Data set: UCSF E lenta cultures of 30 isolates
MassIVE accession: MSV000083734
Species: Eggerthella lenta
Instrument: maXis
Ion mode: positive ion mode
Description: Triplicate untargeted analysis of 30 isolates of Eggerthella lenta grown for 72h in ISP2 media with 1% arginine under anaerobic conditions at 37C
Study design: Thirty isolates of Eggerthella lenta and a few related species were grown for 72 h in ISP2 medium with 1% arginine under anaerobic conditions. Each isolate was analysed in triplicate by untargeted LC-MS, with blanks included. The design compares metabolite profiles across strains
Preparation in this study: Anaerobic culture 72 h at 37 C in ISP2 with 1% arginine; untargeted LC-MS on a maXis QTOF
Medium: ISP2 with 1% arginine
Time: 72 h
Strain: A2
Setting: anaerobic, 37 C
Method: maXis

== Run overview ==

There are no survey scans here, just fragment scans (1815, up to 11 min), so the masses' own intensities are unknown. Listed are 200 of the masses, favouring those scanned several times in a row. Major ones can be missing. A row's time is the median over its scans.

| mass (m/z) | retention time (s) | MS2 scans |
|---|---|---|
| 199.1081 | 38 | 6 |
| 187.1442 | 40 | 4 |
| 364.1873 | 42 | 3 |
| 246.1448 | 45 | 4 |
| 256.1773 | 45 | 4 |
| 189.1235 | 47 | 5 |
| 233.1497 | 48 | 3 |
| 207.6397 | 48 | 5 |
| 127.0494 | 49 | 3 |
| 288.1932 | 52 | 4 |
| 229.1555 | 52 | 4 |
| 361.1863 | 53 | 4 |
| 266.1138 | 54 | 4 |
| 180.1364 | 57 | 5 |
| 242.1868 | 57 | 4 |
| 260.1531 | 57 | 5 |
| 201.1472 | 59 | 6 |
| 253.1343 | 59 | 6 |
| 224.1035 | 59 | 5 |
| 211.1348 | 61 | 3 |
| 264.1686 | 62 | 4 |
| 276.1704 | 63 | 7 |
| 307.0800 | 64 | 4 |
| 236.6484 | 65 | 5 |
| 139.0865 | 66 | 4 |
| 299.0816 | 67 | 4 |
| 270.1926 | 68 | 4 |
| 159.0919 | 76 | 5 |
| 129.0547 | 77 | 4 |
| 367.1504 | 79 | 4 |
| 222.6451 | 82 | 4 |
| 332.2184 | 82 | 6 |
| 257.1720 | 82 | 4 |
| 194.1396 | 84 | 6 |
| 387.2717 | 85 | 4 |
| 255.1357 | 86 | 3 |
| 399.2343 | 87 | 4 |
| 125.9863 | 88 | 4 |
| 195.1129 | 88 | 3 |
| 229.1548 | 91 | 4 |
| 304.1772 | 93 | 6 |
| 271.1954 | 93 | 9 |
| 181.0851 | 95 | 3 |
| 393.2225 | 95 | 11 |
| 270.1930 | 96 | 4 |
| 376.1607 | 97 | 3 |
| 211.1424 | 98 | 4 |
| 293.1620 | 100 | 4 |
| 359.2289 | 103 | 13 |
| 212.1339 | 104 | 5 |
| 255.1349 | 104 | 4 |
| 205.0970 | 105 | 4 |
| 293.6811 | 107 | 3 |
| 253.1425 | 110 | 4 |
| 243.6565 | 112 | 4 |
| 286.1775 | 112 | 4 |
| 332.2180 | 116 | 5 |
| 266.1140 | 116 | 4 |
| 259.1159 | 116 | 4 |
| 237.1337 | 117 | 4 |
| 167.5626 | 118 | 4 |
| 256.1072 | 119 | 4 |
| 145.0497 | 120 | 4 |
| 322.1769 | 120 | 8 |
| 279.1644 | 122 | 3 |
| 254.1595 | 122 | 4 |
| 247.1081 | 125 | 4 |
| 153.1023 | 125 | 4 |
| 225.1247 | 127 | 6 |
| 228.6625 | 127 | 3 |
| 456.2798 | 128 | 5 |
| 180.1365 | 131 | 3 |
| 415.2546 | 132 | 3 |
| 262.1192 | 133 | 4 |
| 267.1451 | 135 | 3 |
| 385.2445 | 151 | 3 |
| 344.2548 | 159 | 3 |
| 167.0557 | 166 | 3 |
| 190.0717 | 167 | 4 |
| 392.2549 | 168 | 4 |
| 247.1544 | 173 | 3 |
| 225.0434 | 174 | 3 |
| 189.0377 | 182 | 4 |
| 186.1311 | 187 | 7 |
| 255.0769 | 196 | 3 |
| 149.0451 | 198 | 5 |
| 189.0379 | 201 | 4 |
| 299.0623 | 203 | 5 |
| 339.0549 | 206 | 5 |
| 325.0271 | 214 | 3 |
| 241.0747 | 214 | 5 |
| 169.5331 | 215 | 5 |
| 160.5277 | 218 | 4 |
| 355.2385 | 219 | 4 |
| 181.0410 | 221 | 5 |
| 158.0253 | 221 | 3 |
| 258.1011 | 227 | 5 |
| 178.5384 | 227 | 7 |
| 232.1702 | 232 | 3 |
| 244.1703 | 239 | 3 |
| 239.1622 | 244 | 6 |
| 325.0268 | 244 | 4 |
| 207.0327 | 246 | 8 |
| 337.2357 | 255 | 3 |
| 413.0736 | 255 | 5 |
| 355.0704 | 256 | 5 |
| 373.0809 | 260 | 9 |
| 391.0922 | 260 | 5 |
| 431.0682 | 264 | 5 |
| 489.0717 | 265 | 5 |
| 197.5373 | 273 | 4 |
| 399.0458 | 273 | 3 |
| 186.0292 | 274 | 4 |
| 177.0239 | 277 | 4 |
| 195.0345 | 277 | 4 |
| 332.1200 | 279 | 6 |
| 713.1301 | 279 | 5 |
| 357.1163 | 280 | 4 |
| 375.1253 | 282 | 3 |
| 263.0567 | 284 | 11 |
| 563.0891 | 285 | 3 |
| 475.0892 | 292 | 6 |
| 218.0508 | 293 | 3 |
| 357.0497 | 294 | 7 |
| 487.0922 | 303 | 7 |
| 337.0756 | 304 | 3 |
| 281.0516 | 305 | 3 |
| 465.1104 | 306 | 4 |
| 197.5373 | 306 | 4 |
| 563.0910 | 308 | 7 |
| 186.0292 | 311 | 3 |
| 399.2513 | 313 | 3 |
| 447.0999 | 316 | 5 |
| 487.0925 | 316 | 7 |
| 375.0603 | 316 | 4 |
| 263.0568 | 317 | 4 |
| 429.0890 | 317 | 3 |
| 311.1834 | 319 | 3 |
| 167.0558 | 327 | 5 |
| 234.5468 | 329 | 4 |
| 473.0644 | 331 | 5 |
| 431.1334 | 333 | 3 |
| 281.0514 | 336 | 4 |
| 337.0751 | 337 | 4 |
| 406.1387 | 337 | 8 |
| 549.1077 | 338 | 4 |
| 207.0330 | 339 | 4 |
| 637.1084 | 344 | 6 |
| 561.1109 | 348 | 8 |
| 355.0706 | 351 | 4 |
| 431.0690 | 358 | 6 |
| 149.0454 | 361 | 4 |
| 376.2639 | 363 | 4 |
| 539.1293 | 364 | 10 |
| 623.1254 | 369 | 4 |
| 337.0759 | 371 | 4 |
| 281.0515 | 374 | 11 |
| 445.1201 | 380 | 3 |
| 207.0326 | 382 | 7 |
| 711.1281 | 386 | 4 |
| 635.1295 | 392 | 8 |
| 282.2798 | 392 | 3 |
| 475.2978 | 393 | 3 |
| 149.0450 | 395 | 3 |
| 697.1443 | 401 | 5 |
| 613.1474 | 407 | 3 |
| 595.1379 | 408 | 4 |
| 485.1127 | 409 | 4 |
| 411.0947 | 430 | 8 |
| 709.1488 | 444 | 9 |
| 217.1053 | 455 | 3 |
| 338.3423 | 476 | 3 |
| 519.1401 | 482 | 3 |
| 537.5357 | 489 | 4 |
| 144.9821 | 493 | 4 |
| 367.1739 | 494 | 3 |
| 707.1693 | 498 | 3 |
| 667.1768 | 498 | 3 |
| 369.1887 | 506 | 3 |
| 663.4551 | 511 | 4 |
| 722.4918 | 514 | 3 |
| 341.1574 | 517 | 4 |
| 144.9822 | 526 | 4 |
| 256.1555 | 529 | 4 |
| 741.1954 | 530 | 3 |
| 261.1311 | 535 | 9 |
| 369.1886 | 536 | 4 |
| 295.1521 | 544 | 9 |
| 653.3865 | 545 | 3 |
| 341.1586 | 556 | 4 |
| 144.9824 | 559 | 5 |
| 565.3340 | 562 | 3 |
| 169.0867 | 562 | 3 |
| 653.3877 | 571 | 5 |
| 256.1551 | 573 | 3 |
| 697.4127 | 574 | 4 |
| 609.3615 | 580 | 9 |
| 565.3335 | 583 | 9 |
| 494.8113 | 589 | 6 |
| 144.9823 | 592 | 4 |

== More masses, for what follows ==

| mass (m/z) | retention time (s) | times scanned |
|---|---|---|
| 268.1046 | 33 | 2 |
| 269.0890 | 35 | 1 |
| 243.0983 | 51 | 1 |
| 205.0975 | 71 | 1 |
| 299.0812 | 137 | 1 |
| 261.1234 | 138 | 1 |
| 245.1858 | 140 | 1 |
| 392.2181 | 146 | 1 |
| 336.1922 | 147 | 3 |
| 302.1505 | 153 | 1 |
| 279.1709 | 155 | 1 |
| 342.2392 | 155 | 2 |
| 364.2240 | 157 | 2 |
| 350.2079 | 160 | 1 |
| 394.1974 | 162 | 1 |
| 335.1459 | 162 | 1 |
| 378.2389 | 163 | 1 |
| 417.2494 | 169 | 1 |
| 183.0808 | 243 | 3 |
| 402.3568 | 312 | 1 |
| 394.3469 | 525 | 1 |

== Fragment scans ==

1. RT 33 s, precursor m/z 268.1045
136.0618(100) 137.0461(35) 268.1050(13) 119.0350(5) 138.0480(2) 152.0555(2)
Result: Likely Adenosine, Nc1ncnc2c1ncn2C1OC(CO)C(O)C1O (C10H13N5O4, [M+H]+). (p = 0.84). Class: Purine nucleosides.
Peaks:
  m/z 136.0618 C5H6N5+ protonated adenine
  m/z 137.0461 C5H5N4O+
  m/z 268.1050 C10H14N5O4+ precursor
Chance of each structure for C10H13N5O4 [M+H]+:
  Adenosine, Nc1ncnc2c1ncn2C1OC(CO)C(O)C1O, p=0.84
  other, p=0.16

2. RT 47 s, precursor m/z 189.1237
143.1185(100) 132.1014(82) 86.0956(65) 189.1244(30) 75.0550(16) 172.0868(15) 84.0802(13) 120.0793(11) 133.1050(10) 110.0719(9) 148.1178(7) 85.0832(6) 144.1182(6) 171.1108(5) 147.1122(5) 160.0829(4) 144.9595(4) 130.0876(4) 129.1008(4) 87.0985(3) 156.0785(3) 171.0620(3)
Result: [M+H]+ of C8H16N2O3. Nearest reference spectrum Gly-Leu, CC(C)CC(NC(=O)CN)C(=O)O; the fit is partial, so an isomer is as likely. Alternative with the same formula: Gly-Ile (CCC(C)C(NC(=O)CN)C(=O)O). Belongs to Carboxylic acids and derivatives.
Peaks:
  m/z 86.0956 C5H12N+
  m/z 132.1014 C6H14NO2+ loss of C2H3NO
  m/z 143.1185 C7H15N2O+ loss of CH2O2
  m/z 189.1244 C8H17N2O3+ precursor

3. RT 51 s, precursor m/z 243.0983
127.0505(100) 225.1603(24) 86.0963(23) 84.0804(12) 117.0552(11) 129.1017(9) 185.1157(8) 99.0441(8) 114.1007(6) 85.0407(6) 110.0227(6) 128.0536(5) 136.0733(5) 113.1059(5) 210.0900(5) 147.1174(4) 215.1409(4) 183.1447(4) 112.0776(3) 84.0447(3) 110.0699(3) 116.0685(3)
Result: [M+H]+ of C10H14N2O5; probably Thymidine, Cc1cn(C2CC(O)C(CO)O2)c(=O)[nH]c1=O or a near isomer. (p = 0.72).
Peaks:
  m/z 84.0804 C5H10N+
  m/z 85.0407 C3H5N2O+
  m/z 86.0963 C5H12N+
  m/z 99.0441 C5H7O2+
  m/z 117.0552 C5H9O3+
  m/z 127.0505 C5H7N2O2+
  m/z 129.1017 C6H13N2O+
Chance of each structure for C10H14N2O5 [M+H]+:
  Thymidine, Cc1cn(C2CC(O)C(CO)O2)c(=O)[nH]c1=O, p=0.35
  other, p=0.65

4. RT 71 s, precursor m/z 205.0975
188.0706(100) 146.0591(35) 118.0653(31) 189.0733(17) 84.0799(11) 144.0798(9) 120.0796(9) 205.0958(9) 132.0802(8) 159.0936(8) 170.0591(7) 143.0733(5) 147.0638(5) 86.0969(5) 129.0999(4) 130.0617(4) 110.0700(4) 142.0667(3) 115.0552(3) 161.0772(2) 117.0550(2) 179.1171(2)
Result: Likely Tryptophan, NC(Cc1c[nH]c2ccccc12)C(=O)O (C11H12N2O2, [M+H]+). (p = 0.87). Class: Indoles and derivatives. A better scan would help confirm this.
Peaks:
  m/z 84.0799 C5H10N+
  m/z 118.0653 C8H8N+ from *c1c[nH]c2ccccc12
  m/z 132.0802 C9H10N+ from *Cc1c[nH]c2ccccc12
  m/z 188.0706 C11H10NO2+ loss of NH3
  m/z 205.0958 C11H13N2O2+ precursor
Chance of each structure for C11H12N2O2 [M+H]+:
  Tryptophan, NC(Cc1c[nH]c2ccccc12)C(=O)O, p=0.87
  other, p=0.13

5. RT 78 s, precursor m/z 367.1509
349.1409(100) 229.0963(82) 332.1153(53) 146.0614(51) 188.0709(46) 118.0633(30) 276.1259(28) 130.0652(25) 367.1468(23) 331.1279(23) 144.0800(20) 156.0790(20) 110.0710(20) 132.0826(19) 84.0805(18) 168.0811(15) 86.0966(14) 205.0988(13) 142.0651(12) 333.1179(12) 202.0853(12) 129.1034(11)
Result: [M+H]+ of C17H22N2O7; probably 1-beta-D-Glucopyranosyl-L-tryptophan, NC(Cc1cn(C2OC(CO)C(O)C(O)C2O)c2ccccc12)C(=O)O or a near isomer. (p = 0.82).
Peaks:
  m/z 84.0805 C5H10N+
  m/z 86.0966 C5H12N+
  m/z 129.1034 C6H13N2O+
  m/z 130.0652 C9H8N+
  m/z 142.0651 C10H8N+
  m/z 144.0800 C10H10N+
  m/z 168.0811 C12H10N+
  m/z 188.0709 C11H10NO2+
  m/z 202.0853 C12H12NO2+
  m/z 205.0988 C11H13N2O2+
  m/z 229.0963 C13H13N2O2+
  m/z 331.1279 C17H19N2O5+ loss of 2 H2O
  m/z 332.1153 C17H18NO6+ loss of H2O + NH3
  m/z 349.1409 C17H21N2O6+ loss of H2O
  m/z 367.1468 C17H23N2O7+ precursor

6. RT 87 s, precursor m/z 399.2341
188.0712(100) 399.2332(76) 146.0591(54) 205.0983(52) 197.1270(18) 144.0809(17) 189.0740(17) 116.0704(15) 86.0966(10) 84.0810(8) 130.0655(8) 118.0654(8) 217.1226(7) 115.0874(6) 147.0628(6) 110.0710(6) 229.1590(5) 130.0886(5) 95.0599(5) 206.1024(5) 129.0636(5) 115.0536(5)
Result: Tentatively Pyroglutamylisoleucylarginine, CCC(C)C(NC(=O)C1CCC(=O)N1)C(=O)NC(CCCN=C(N)N)C(=O)O or a related isomer (C17H30N6O5, [M+H]+). (p = 0.65).
Peaks:
  m/z 84.0810 C5H10N+
  m/z 86.0966 C5H12N+
  m/z 95.0599 C5H7N2+
  m/z 110.0710 C5H8N3+
  m/z 115.0536 C9H7+
  m/z 115.0874 C5H11N2O+
  m/z 116.0704 C5H10NO2+
  m/z 118.0654 C8H8N+
  m/z 130.0655 C9H8N+
  m/z 144.0809 C10H10N+
  m/z 146.0591 C7H6N4+•
  m/z 188.0712 C11H10NO2+
  m/z 197.1270 C8H15N5O+•
  m/z 205.0983 C11H13N2O2+
  m/z 399.2332 C17H31N6O5+ precursor

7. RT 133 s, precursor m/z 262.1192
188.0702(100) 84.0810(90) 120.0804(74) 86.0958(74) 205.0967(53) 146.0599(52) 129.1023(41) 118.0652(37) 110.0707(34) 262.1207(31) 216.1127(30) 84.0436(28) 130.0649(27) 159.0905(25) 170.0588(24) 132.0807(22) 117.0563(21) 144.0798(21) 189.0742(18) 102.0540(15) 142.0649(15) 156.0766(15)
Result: [M+H]+ of C13H15N3O3; probably Glycyl-tryptophan, NCC(=O)NC(Cc1c[nH]c2ccccc12)C(=O)O or a near isomer. (p = 0.74). Class: Carboxylic acids and derivatives.
Peaks:
  m/z 84.0436 C4H6NO+
  m/z 84.0810 C5H10N+
  m/z 86.0958 C5H12N+
  m/z 110.0707 C5H8N3+
  m/z 118.0652 C8H8N+
  m/z 120.0804 C8H10N+
  m/z 130.0649 C9H8N+
  m/z 132.0807 C9H10N+
  m/z 142.0649 C10H8N+
  m/z 146.0599 C9H8NO+
  m/z 156.0766 C6H10N3O2+
  m/z 188.0702 C11H10NO2+ loss of C2H6N2O
  m/z 205.0967 C11H13N2O2+ loss of C2H3NO
  m/z 216.1127 C12H14N3O+ loss of CH2O2
  m/z 262.1207 C13H16N3O3+ precursor

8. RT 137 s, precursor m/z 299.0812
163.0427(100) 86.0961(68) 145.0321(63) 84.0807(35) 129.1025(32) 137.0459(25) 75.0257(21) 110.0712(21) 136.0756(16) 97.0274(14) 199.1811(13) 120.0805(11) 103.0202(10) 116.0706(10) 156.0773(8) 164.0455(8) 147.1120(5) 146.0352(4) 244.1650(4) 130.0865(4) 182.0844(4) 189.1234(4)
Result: Likely 5'-Methylthioinosine, CSCC1OC(n2cnc3c(=O)[nH]cnc32)C(O)C1O (C11H14N4O4S, [M+H]+). (p = 0.75).
Peaks:
  m/z 75.0257 C3H7S+
  m/z 84.0807 C5H10N+
  m/z 86.0961 C5H12N+
  m/z 97.0274 C3H3N3O+•
  m/z 110.0712 C5H8N3+
  m/z 116.0706 C5H10NO2+
  m/z 120.0805 C8H10N+
  m/z 130.0865 C6H12NO2+
  m/z 136.0756 C8H10NO+
  m/z 137.0459 C5H5N4O+ from *n1cnc2c(=O)[nH]cnc21
  m/z 145.0321 C6H9O2S+
  m/z 156.0773 C6H10N3O2+
  m/z 163.0427 C6H11O3S+ from *C1OC(CSC)C(O)C1O
Chance of each structure for C11H14N4O4S [M+H]+:
  5'-Methylthioinosine, CSCC1OC(n2cnc3c(=O)[nH]cnc32)C(O)C1O, p=0.75
  other, p=0.25

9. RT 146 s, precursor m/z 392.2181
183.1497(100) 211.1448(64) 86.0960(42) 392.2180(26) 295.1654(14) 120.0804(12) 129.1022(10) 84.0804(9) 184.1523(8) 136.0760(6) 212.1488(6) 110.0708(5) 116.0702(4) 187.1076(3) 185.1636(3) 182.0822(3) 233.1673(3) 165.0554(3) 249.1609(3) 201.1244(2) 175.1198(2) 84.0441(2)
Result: Tentatively Pro-Leu-Tyr, CC(C)CC(NC(=O)C1CCCN1)C(=O)NC(Cc1ccc(O)cc1)C(=O)O or a related isomer (C20H29N3O5, [M+H]+). (p = 0.51).
Peaks:
  m/z 84.0804 C5H10N+
  m/z 86.0960 C5H12N+
  m/z 110.0708 C5H8N3+
  m/z 120.0804 C8H10N+
  m/z 129.1022 C6H13N2O+
  m/z 136.0760 C8H10NO+
  m/z 183.1497 C10H19N2O+
  m/z 211.1448 C11H19N2O2+
  m/z 295.1654 C15H23N2O4+ loss of C5H7NO
  m/z 392.2180 C20H30N3O5+ precursor
Chance of each structure for C20H29N3O5 [M+H]+:
  Pro-Leu-Tyr, CC(C)CC(NC(=O)C1CCCN1)C(=O)NC(Cc1ccc(O)cc1)C(=O)O, p=0.13
  Pro-Ile-Tyr, CCC(C)C(NC(=O)C1CCCN1)C(=O)NC(Cc1ccc(O)cc1)C(=O)O, p=0.07
  other, p=0.80

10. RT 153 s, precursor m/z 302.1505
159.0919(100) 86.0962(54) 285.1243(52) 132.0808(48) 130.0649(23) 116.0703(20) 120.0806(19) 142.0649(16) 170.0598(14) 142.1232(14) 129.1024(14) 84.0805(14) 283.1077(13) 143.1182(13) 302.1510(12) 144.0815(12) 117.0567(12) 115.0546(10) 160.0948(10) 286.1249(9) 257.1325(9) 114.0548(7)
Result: [M+H]+ of C16H19N3O3; probably trp-pro, NC(Cc1c[nH]c2ccccc12)C(=O)N1CCCC1C(=O)O or a near isomer. (p = 0.80). Class: Carboxylic acids and derivatives.
Peaks:
  m/z 84.0805 C5H10N+
  m/z 86.0962 C5H12N+
  m/z 114.0548 C5H8NO2+
  m/z 115.0546 C9H7+
  m/z 116.0703 C5H10NO2+
  m/z 117.0567 C8H7N+•
  m/z 120.0806 C8H10N+
  m/z 129.1024 C6H13N2O+
  m/z 130.0649 C9H8N+
  m/z 132.0808 C9H10N+
  m/z 142.0649 C10H8N+
  m/z 142.1232 C8H16NO+
  m/z 143.1182 C7H15N2O+
  m/z 144.0815 C10H10N+
  m/z 159.0919 C10H11N2+
  m/z 170.0598 C11H8NO+
  m/z 285.1243 C16H17N2O3+ loss of NH3
  m/z 302.1510 C16H20N3O3+ precursor

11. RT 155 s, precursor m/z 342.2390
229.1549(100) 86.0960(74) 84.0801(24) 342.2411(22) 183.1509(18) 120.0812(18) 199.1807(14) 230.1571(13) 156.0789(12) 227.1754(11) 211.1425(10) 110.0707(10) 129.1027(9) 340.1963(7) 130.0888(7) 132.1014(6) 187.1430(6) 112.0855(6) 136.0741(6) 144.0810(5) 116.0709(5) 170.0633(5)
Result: [M+H]+ of C17H31N3O4; probably diprotin A, CCC(C)C(N)C(=O)N1CCCC1C(=O)NC(C(=O)O)C(C)CC or a near isomer. (p = 0.89). Class: Carboxylic acids and derivatives.
Peaks:
  m/z 84.0801 C5H10N+
  m/z 86.0960 C5H12N+
  m/z 110.0707 C5H8N3+
  m/z 116.0709 C5H10NO2+
  m/z 120.0812 C8H10N+
  m/z 129.1027 C6H13N2O+
  m/z 132.1014 C6H14NO2+
  m/z 144.0810 C10H10N+
  m/z 199.1807 C11H23N2O+
  m/z 227.1754 C12H23N2O2+
  m/z 229.1549 C11H21N2O3+
  m/z 342.2411 C17H32N3O4+ precursor
Chance of each structure for C17H31N3O4 [M+H]+:
  diprotin A, CCC(C)C(N)C(=O)N1CCCC1C(=O)NC(C(=O)O)C(C)CC, p=0.31
  Leu-Pro-Ile, CCC(C)C(NC(=O)C1CCCN1C(=O)C(N)CC(C)C)C(=O)O, p=0.06
  Ile-Pro-Leu, CCC(C)C(N)C(=O)N1CCCC1C(=O)NC(CC(C)C)C(=O)O, p=0.04
  Leu-Pro-Leu, CC(C)CC(N)C(=O)N1CCCC1C(=O)NC(CC(C)C)C(=O)O, p=0.03
  other, p=0.56

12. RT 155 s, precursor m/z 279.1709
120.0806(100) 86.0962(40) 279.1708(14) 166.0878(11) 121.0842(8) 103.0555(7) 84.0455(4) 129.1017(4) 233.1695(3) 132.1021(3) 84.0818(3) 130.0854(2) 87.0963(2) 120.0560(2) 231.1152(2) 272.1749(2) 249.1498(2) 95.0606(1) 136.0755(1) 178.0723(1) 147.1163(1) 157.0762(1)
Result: Formula C15H22N2O3, ion [M+H]+. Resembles H-Leu-Phe-OH (CC(C)CC(N)C(=O)NC(Cc1ccccc1)C(=O)O) but not peak for peak; possibly an isomer. Alternative with the same formula: H-Phe-Leu-OH (CC(C)CC(NC(=O)C(N)Cc1ccccc1)C(=O)O). Compound class: Organic acids and derivatives > Carboxylic acids and derivatives.
Peaks:
  m/z 84.0818 C5H10N+
  m/z 86.0962 C5H12N+
  m/z 120.0806 C8H10N+
  m/z 279.1708 C15H23N2O3+ precursor

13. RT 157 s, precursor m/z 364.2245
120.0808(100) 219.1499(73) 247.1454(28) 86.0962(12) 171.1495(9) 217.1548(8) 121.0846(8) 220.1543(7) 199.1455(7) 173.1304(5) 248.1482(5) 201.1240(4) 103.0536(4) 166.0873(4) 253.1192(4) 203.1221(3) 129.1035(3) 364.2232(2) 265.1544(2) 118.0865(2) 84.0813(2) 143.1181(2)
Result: Comes out with scan 11, and together they fit one molecule, C17H31N3O4, as [M+H]+ there and [M+Na]+ here. Going by this scan only: Tentatively Val-Phe-Val, CC(C)C(N)C(=O)NC(Cc1ccccc1)C(=O)NC(C(=O)O)C(C)C or a related isomer (C19H29N3O4, [M+H]+). (p = 0.52). Class: Polypeptides.
Peaks:
  m/z 86.0962 C5H12N+
  m/z 103.0536 C8H7+
  m/z 120.0808 C8H10N+
  m/z 171.1495 C9H19N2O+
  m/z 199.1455 C10H19N2O2+
  m/z 201.1240 C9H17N2O3+
  m/z 217.1548 C10H21N2O3+
  m/z 219.1499 C13H19N2O+
  m/z 247.1454 C14H19N2O2+
  m/z 364.2232 C19H30N3O4+ precursor

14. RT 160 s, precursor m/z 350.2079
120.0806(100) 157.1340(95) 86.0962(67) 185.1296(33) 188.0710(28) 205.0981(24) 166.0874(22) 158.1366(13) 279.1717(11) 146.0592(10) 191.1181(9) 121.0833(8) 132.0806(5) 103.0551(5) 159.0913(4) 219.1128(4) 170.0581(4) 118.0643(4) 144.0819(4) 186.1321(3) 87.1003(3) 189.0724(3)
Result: Tentatively Ala-Leu-Phe, CC(C)CC(NC(=O)C(C)N)C(=O)NC(Cc1ccccc1)C(=O)O or a related isomer (C18H27N3O4, [M+H]+). (p = 0.53). Class: Polypeptides.
Peaks:
  m/z 86.0962 C5H12N+
  m/z 103.0551 C8H7+
  m/z 120.0806 C8H10N+
  m/z 132.0806 C9H10N+
  m/z 157.1340 C8H17N2O+
  m/z 159.0913 C10H11N2+
  m/z 166.0874 C9H12NO2+
  m/z 185.1296 C9H17N2O2+
  m/z 188.0710 C11H10NO2+
  m/z 191.1181 C11H15N2O+
  m/z 205.0981 C11H13N2O2+
  m/z 219.1128 C12H15N2O2+
  m/z 279.1717 C15H23N2O3+ loss of C3H5NO
Chance of each structure for C18H27N3O4 [M+H]+:
  Ala-Leu-Phe, CC(C)CC(NC(=O)C(C)N)C(=O)NC(Cc1ccccc1)C(=O)O, p=0.40
  Ala-Ile-Phe, CCC(C)C(NC(=O)C(C)N)C(=O)NC(Cc1ccccc1)C(=O)O, p=0.04
  Ala-Phe-Leu, CC(C)CC(NC(=O)C(Cc1ccccc1)NC(=O)C(C)N)C(=O)O, p=0.03
  other, p=0.53

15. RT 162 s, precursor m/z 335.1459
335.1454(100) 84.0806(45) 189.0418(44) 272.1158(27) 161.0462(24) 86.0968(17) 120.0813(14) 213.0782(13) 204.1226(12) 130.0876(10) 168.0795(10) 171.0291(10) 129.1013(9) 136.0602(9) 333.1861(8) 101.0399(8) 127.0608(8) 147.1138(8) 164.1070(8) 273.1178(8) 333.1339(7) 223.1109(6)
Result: Tentatively Lipoyllysine, NC(CCCCNC(=O)CCCCC1CCSS1)C(=O)O (C14H26N2O3S2, [M+H]+). (p = 0.57). Class: Dithiolanes.
Peaks:
  m/z 84.0806 C5H10N+
  m/z 86.0968 C5H12N+
  m/z 120.0813 C8H10N+
  m/z 147.1138 C6H15N2O2+
  m/z 161.0462 C7H13S2+
  m/z 164.1070 C10H14NO+
  m/z 168.0795 C9H12O3+•
  m/z 171.0291 C8H11S2+
  m/z 189.0418 C8H13OS2+
  m/z 213.0782 C11H17S2+
  m/z 223.1109 C8H19N2O3S+
  m/z 272.1158 C13H22NOS2+ loss of CH5NO2
  m/z 335.1454 C14H27N2O3S2+ precursor
Chance of each structure for C14H26N2O3S2 [M+H]+:
  Lipoyllysine, NC(CCCCNC(=O)CCCCC1CCSS1)C(=O)O, p=0.57
  6-amino-2-[5-(dithiolan-3-yl)pentanoylamino]hexanoic acid, NCCCCC(NC(=O)CCCCC1CCSS1)C(=O)O, p=0.05
  other, p=0.38

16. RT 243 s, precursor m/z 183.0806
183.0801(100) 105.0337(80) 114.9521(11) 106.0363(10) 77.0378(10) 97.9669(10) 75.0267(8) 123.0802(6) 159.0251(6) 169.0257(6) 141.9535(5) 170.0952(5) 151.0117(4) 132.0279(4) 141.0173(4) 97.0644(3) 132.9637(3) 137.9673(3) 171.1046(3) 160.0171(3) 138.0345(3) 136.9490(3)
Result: Tentatively Benzophenone, O=C(c1ccccc1)c1ccccc1 (C13H10O, [M+H]+). (p = 0.58). Class: Benzene and substituted derivatives.
Peaks:
  m/z 77.0378 C6H5+
  m/z 105.0337 C7H5O+ loss of C6H6
  m/z 183.0801 C13H11O+ precursor
Chance of each structure for C13H10O [M+H]+:
  Benzophenone, O=C(c1ccccc1)c1ccccc1, p=0.58
  other, p=0.42

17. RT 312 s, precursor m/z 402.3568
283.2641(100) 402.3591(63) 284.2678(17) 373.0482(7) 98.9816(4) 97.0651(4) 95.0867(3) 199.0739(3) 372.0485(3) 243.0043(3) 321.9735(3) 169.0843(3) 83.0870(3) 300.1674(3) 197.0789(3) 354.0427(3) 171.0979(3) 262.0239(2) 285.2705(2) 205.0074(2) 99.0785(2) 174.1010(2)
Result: Tentatively 2-hexadecanoyloxyethyl-bis(2-hydroxyethyl)-methylazanium, CCCCCCCCCCCCCCCC(=O)OCC[N+](C)(CCO)CCO or a related isomer (C23H48NO4, [M]+). A better scan would help confirm this. (p = 0.64).
Peaks:
  m/z 283.2641 C18H35O2+
  m/z 402.3591 C23H48NO4+ precursor

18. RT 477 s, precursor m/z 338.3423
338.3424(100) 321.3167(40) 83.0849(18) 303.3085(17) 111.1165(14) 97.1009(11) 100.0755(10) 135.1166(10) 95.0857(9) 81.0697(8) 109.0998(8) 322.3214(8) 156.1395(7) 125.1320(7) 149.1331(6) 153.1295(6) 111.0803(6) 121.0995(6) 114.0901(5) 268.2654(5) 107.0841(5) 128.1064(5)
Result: Tentatively the lipid FA 22:1 amide (C22H43NO, [M+H]+). (p = 0.70).
Peaks:
  m/z 81.0697 C6H9+
  m/z 83.0849 C6H11+
  m/z 95.0857 C7H11+
  m/z 97.1009 C7H13+
  m/z 100.0755 C5H10NO+
  m/z 111.0803 C7H11O+
  m/z 111.1165 C8H15+
  m/z 125.1320 C9H17+
  m/z 128.1064 C7H14NO+
  m/z 135.1166 C10H15+
  m/z 149.1331 C11H17+
  m/z 156.1395 C9H18NO+
  m/z 268.2654 C17H34NO+ loss of C5H10
  m/z 321.3167 C22H41O+ loss of NH3
  m/z 338.3424 C22H44NO+ precursor

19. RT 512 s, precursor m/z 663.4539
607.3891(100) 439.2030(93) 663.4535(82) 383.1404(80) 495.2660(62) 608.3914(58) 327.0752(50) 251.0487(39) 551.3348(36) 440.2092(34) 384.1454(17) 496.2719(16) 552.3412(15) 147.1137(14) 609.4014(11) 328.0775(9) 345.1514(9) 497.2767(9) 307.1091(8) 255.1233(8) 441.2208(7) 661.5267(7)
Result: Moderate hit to Tris(2,4-di-tert-butylphenyl)phosphate, CC(C)(C)c1ccc(OP(=O)(Oc2ccc(C(C)(C)C)cc2C(C)(C)C)Oc2ccc(C(C)(C)C)cc2C(C)(C)C)c(C(C)(C)C)c1; C42H63O4P as [M+H]+. The formula is firmer than the structure. (Organic acids and derivatives / Organic phosphoric acids and derivatives).
Peaks:
  m/z 383.1404 C22H24O4P+
  m/z 439.2030 C26H32O4P+
  m/z 495.2660 C30H40O4P+
  m/z 607.3891 C38H56O4P+ loss of C4H8
  m/z 663.4535 C42H64O4P+ precursor

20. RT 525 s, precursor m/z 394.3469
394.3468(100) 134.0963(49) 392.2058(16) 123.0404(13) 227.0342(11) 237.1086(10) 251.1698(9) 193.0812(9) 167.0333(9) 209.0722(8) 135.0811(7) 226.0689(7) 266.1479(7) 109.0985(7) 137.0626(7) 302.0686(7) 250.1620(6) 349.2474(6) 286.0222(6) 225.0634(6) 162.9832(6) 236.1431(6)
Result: Tentatively DODPA, CC(C)(C)CC(C)(C)c1ccc(Nc2ccc(C(C)(C)CC(C)(C)C)cc2)cc1 (C28H43N, [M+H]+).

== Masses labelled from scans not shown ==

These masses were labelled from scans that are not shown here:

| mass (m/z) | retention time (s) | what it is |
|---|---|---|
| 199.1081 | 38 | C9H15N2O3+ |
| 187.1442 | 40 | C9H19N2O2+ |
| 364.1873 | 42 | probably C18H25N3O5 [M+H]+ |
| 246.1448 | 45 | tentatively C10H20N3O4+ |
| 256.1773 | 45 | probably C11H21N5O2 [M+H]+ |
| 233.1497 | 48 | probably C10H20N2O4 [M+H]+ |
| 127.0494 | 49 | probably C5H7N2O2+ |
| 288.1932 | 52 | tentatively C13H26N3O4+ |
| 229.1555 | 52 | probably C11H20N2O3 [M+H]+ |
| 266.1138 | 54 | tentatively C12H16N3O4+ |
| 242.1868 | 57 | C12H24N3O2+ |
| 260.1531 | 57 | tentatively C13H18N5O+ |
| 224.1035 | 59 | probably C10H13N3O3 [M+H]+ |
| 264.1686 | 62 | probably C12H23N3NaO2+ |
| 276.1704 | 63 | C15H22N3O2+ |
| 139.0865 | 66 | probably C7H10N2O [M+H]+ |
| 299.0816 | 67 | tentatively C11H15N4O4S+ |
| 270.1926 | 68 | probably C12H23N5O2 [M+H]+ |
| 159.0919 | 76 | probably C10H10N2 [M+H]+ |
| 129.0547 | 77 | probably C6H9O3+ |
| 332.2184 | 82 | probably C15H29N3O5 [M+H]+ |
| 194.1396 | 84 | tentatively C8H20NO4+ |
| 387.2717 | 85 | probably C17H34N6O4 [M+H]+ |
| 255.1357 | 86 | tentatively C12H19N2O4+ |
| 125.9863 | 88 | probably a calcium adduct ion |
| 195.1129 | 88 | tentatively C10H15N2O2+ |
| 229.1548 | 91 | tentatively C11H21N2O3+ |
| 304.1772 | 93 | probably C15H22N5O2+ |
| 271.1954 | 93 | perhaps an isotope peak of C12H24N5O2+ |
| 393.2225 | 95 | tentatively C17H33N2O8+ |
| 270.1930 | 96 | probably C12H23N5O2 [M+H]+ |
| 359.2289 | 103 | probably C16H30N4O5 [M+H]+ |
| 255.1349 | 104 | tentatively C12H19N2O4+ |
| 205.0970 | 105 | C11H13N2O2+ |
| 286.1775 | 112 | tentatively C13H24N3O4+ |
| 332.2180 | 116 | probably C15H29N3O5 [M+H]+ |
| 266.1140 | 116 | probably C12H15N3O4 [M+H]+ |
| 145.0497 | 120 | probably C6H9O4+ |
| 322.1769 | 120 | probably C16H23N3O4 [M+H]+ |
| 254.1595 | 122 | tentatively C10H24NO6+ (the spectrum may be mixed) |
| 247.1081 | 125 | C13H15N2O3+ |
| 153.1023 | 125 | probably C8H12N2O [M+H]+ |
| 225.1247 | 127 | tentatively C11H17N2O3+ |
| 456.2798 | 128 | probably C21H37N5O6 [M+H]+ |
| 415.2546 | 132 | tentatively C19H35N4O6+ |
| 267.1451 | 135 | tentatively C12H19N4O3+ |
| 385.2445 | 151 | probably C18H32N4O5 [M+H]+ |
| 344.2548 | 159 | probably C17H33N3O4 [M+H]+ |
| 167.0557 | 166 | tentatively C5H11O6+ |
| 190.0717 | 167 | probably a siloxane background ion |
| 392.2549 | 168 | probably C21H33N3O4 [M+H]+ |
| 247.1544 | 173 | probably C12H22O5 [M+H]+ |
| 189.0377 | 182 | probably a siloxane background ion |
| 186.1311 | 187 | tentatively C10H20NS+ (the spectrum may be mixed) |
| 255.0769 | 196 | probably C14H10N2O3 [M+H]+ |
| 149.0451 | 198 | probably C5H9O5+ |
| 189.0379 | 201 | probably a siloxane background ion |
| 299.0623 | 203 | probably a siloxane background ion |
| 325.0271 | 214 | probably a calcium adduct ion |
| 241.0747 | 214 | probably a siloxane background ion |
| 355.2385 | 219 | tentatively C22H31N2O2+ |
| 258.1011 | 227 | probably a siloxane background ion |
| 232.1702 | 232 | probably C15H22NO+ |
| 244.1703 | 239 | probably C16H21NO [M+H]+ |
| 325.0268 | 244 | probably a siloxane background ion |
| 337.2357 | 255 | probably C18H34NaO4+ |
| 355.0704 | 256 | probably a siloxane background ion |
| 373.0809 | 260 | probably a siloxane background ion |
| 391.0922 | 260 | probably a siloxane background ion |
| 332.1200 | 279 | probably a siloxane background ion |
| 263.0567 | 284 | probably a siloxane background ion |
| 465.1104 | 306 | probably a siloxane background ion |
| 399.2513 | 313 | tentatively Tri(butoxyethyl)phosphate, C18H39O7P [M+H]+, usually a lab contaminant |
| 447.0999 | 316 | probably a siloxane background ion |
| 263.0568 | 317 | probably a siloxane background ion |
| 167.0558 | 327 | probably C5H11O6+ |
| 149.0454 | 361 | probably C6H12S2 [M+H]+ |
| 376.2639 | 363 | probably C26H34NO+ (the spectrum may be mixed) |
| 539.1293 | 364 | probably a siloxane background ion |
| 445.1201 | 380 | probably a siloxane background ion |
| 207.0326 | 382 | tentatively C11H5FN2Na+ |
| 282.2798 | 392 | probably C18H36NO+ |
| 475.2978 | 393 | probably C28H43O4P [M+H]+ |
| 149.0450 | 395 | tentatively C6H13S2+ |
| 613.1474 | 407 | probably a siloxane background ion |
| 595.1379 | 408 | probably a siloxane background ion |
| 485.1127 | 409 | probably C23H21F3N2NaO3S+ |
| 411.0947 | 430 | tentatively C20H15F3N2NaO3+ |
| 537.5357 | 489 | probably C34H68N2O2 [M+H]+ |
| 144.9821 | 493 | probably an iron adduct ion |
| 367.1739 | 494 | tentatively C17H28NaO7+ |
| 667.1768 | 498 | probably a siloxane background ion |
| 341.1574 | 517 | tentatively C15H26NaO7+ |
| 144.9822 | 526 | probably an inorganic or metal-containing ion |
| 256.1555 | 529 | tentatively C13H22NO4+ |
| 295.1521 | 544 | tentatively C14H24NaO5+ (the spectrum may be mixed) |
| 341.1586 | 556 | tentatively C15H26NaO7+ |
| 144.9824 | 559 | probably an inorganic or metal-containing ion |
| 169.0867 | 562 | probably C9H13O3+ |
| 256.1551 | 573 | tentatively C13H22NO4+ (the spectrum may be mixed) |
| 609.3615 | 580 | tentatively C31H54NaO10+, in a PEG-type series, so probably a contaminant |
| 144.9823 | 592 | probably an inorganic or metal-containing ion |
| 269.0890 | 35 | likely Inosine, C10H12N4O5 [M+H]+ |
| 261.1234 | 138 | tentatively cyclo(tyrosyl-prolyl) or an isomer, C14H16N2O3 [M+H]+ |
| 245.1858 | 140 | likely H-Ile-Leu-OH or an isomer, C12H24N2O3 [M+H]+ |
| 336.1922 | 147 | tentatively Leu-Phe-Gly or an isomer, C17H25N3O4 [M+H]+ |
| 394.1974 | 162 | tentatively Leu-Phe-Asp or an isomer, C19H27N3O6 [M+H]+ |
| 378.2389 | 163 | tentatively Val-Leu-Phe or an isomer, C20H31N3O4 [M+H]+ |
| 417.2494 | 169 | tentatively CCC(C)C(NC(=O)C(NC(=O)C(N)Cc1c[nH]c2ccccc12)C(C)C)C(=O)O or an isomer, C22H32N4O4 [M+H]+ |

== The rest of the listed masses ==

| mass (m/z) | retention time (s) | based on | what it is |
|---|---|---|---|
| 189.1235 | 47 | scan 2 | tentatively Gly-Leu or an isomer, C8H16N2O3 [M+H]+ |
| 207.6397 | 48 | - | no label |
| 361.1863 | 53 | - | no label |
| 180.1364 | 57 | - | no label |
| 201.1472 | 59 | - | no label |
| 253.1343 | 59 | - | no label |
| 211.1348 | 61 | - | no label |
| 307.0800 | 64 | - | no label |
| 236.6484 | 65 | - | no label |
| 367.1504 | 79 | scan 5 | likely 1-beta-D-Glucopyranosyl-L-tryptophan or an isomer, C17H22N2O7 [M+H]+ |
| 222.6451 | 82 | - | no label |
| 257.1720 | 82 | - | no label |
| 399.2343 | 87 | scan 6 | tentatively Pyroglutamylisoleucylarginine or an isomer, C17H30N6O5 [M+H]+ |
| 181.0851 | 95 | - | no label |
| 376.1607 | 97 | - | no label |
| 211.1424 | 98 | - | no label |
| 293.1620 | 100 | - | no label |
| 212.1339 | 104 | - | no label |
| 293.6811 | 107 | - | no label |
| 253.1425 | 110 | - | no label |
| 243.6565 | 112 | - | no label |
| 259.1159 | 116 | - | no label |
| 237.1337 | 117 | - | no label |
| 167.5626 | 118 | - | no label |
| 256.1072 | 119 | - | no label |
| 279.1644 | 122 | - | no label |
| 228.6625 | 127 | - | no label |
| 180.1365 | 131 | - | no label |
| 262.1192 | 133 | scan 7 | likely Glycyl-tryptophan or an isomer, C13H15N3O3 [M+H]+ |
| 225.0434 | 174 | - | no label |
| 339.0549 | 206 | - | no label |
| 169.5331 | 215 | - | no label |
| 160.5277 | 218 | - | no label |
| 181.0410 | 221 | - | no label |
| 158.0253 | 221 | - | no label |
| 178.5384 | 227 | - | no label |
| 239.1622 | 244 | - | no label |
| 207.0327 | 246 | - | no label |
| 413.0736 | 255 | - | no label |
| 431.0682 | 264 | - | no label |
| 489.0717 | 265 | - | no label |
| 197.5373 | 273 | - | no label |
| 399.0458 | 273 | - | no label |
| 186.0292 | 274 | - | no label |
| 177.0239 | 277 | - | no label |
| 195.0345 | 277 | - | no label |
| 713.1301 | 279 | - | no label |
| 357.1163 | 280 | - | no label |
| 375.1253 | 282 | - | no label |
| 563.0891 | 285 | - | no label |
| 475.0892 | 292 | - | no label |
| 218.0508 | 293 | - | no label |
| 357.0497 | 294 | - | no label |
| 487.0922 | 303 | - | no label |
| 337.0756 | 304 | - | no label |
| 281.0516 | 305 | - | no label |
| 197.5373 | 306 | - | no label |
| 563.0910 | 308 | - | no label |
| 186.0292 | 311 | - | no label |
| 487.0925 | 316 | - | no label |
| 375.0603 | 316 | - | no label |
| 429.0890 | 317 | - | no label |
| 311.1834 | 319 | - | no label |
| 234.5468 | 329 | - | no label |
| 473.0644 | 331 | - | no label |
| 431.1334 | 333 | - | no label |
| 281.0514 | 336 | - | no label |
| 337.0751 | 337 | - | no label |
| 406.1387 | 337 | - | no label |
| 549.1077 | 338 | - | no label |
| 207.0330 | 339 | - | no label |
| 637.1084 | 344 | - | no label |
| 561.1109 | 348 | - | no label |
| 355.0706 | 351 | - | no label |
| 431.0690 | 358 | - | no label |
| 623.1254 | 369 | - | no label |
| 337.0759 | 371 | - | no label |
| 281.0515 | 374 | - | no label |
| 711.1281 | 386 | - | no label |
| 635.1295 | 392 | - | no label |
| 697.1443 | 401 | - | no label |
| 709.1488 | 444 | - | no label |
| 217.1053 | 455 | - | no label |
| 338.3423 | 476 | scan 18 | tentatively FA 22:1 amide, C22H43NO [M+H]+, usually a lab contaminant |
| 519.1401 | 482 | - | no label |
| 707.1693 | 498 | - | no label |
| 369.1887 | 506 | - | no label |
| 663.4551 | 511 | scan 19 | tentatively Tris(2,4-di-tert-butylphenyl)phosphate or an isomer, C42H63O4P [M+H]+, usually a lab contaminant |
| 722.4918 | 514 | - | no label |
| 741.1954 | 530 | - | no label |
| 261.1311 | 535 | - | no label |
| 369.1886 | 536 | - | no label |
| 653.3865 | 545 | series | likely an ethoxylated polymer, in a series 44.026 Da apart in neutral mass |
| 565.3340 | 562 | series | likely an ethoxylated polymer, in a series 44.026 Da apart in neutral mass |
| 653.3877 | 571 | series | likely an ethoxylated polymer, in a series 44.026 Da apart in neutral mass |
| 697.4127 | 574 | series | likely an ethoxylated polymer, in a series 44.026 Da apart in neutral mass |
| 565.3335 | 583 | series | likely an ethoxylated polymer, in a series 44.026 Da apart in neutral mass |
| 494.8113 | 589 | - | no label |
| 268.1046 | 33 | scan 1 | likely Adenosine, C10H13N5O4 [M+H]+ |
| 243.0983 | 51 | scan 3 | likely Thymidine or an isomer, C10H14N2O5 [M+H]+ |
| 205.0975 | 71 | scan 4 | likely Tryptophan, C11H12N2O2 [M+H]+ |
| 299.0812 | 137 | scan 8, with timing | likely 5'-Methylthioinosine, C11H14N4O4S [M+H]+, though it may just be [M+K]+ of the molecule that gives 261.1234 (tentatively cyclo(tyrosyl-prolyl) or an isomer) |
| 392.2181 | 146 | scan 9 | tentatively Pro-Leu-Tyr or an isomer, C20H29N3O5 [M+H]+ |
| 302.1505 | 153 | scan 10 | likely trp-pro or an isomer, C16H19N3O3 [M+H]+ |
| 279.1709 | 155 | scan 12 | tentatively H-Leu-Phe-OH or an isomer, C15H22N2O3 [M+H]+ |
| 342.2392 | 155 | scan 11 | likely diprotin A or an isomer, C17H31N3O4 [M+H]+ |
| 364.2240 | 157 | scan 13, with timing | tentatively Val-Phe-Val or an isomer, C19H29N3O4 [M+H]+, though it may just be [M+Na]+ of the molecule that gives 342.2392 (likely diprotin A or an isomer) |
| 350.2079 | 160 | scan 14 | tentatively Ala-Leu-Phe or an isomer, C18H27N3O4 [M+H]+ |
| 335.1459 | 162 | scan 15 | tentatively Lipoyllysine, C14H26N2O3S2 [M+H]+ |
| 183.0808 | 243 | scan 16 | tentatively Benzophenone, C13H10O [M+H]+, usually a lab contaminant |
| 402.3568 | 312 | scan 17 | tentatively 2-hexadecanoyloxyethyl-bis(2-hydroxyethyl)-methylazanium or an isomer, C23H48NO4 [M]+, usually a lab contaminant |
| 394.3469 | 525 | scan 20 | tentatively DODPA, C28H43N [M+H]+, usually a lab contaminant |

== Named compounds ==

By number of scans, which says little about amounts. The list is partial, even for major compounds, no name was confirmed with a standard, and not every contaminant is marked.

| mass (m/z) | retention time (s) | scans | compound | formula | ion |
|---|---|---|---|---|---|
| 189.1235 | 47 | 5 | tentatively Gly-Leu or an isomer | C8H16N2O3 | [M+H]+ |
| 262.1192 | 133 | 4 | likely Glycyl-tryptophan or an isomer | C13H15N3O3 | [M+H]+ |
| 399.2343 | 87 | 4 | tentatively Pyroglutamylisoleucylarginine or an isomer | C17H30N6O5 | [M+H]+ |
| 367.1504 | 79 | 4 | likely 1-beta-D-Glucopyranosyl-L-tryptophan or an isomer | C17H22N2O7 | [M+H]+ |
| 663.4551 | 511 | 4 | tentatively Tris(2,4-di-tert-butylphenyl)phosphate or an isomer, usually a lab contaminant | C42H63O4P | [M+H]+ |
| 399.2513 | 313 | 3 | tentatively Tri(butoxyethyl)phosphate, usually a lab contaminant | C18H39O7P | [M+H]+ |
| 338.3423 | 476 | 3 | tentatively FA 22:1 amide, usually a lab contaminant | C22H43NO | [M+H]+ |
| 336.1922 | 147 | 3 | tentatively Leu-Phe-Gly or an isomer | C17H25N3O4 | [M+H]+ |
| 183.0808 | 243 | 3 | tentatively Benzophenone, usually a lab contaminant | C13H10O | [M+H]+ |
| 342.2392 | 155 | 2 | likely diprotin A or an isomer | C17H31N3O4 | [M+H]+ |
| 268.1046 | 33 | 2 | likely Adenosine | C10H13N5O4 | [M+H]+ |
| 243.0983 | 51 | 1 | likely Thymidine or an isomer | C10H14N2O5 | [M+H]+ |
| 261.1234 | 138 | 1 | tentatively cyclo(tyrosyl-prolyl) or an isomer | C14H16N2O3 | [M+H]+ |
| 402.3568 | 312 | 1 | tentatively 2-hexadecanoyloxyethyl-bis(2-hydroxyethyl)-methylazanium or an isomer, usually a lab contaminant | C23H48NO4 | [M]+ |
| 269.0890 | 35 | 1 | likely Inosine | C10H12N4O5 | [M+H]+ |
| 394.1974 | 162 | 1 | tentatively Leu-Phe-Asp or an isomer | C19H27N3O6 | [M+H]+ |
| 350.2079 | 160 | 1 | tentatively Ala-Leu-Phe or an isomer | C18H27N3O4 | [M+H]+ |
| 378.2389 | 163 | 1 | tentatively Val-Leu-Phe or an isomer | C20H31N3O4 | [M+H]+ |
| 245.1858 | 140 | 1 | likely H-Ile-Leu-OH or an isomer | C12H24N2O3 | [M+H]+ |
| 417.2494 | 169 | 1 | tentatively CCC(C)C(NC(=O)C(NC(=O)C(N)Cc1c[nH]c2ccccc12)C(C)C)C(=O)O or an isomer | C22H32N4O4 | [M+H]+ |
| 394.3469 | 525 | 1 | tentatively DODPA, usually a lab contaminant | C28H43N | [M+H]+ |
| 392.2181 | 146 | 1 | tentatively Pro-Leu-Tyr or an isomer | C20H29N3O5 | [M+H]+ |
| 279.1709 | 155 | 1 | tentatively H-Leu-Phe-OH or an isomer | C15H22N2O3 | [M+H]+ |
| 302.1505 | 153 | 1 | likely trp-pro or an isomer | C16H19N3O3 | [M+H]+ |
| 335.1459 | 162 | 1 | tentatively Lipoyllysine | C14H26N2O3S2 | [M+H]+ |
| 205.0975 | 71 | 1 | likely Tryptophan | C11H12N2O2 | [M+H]+ |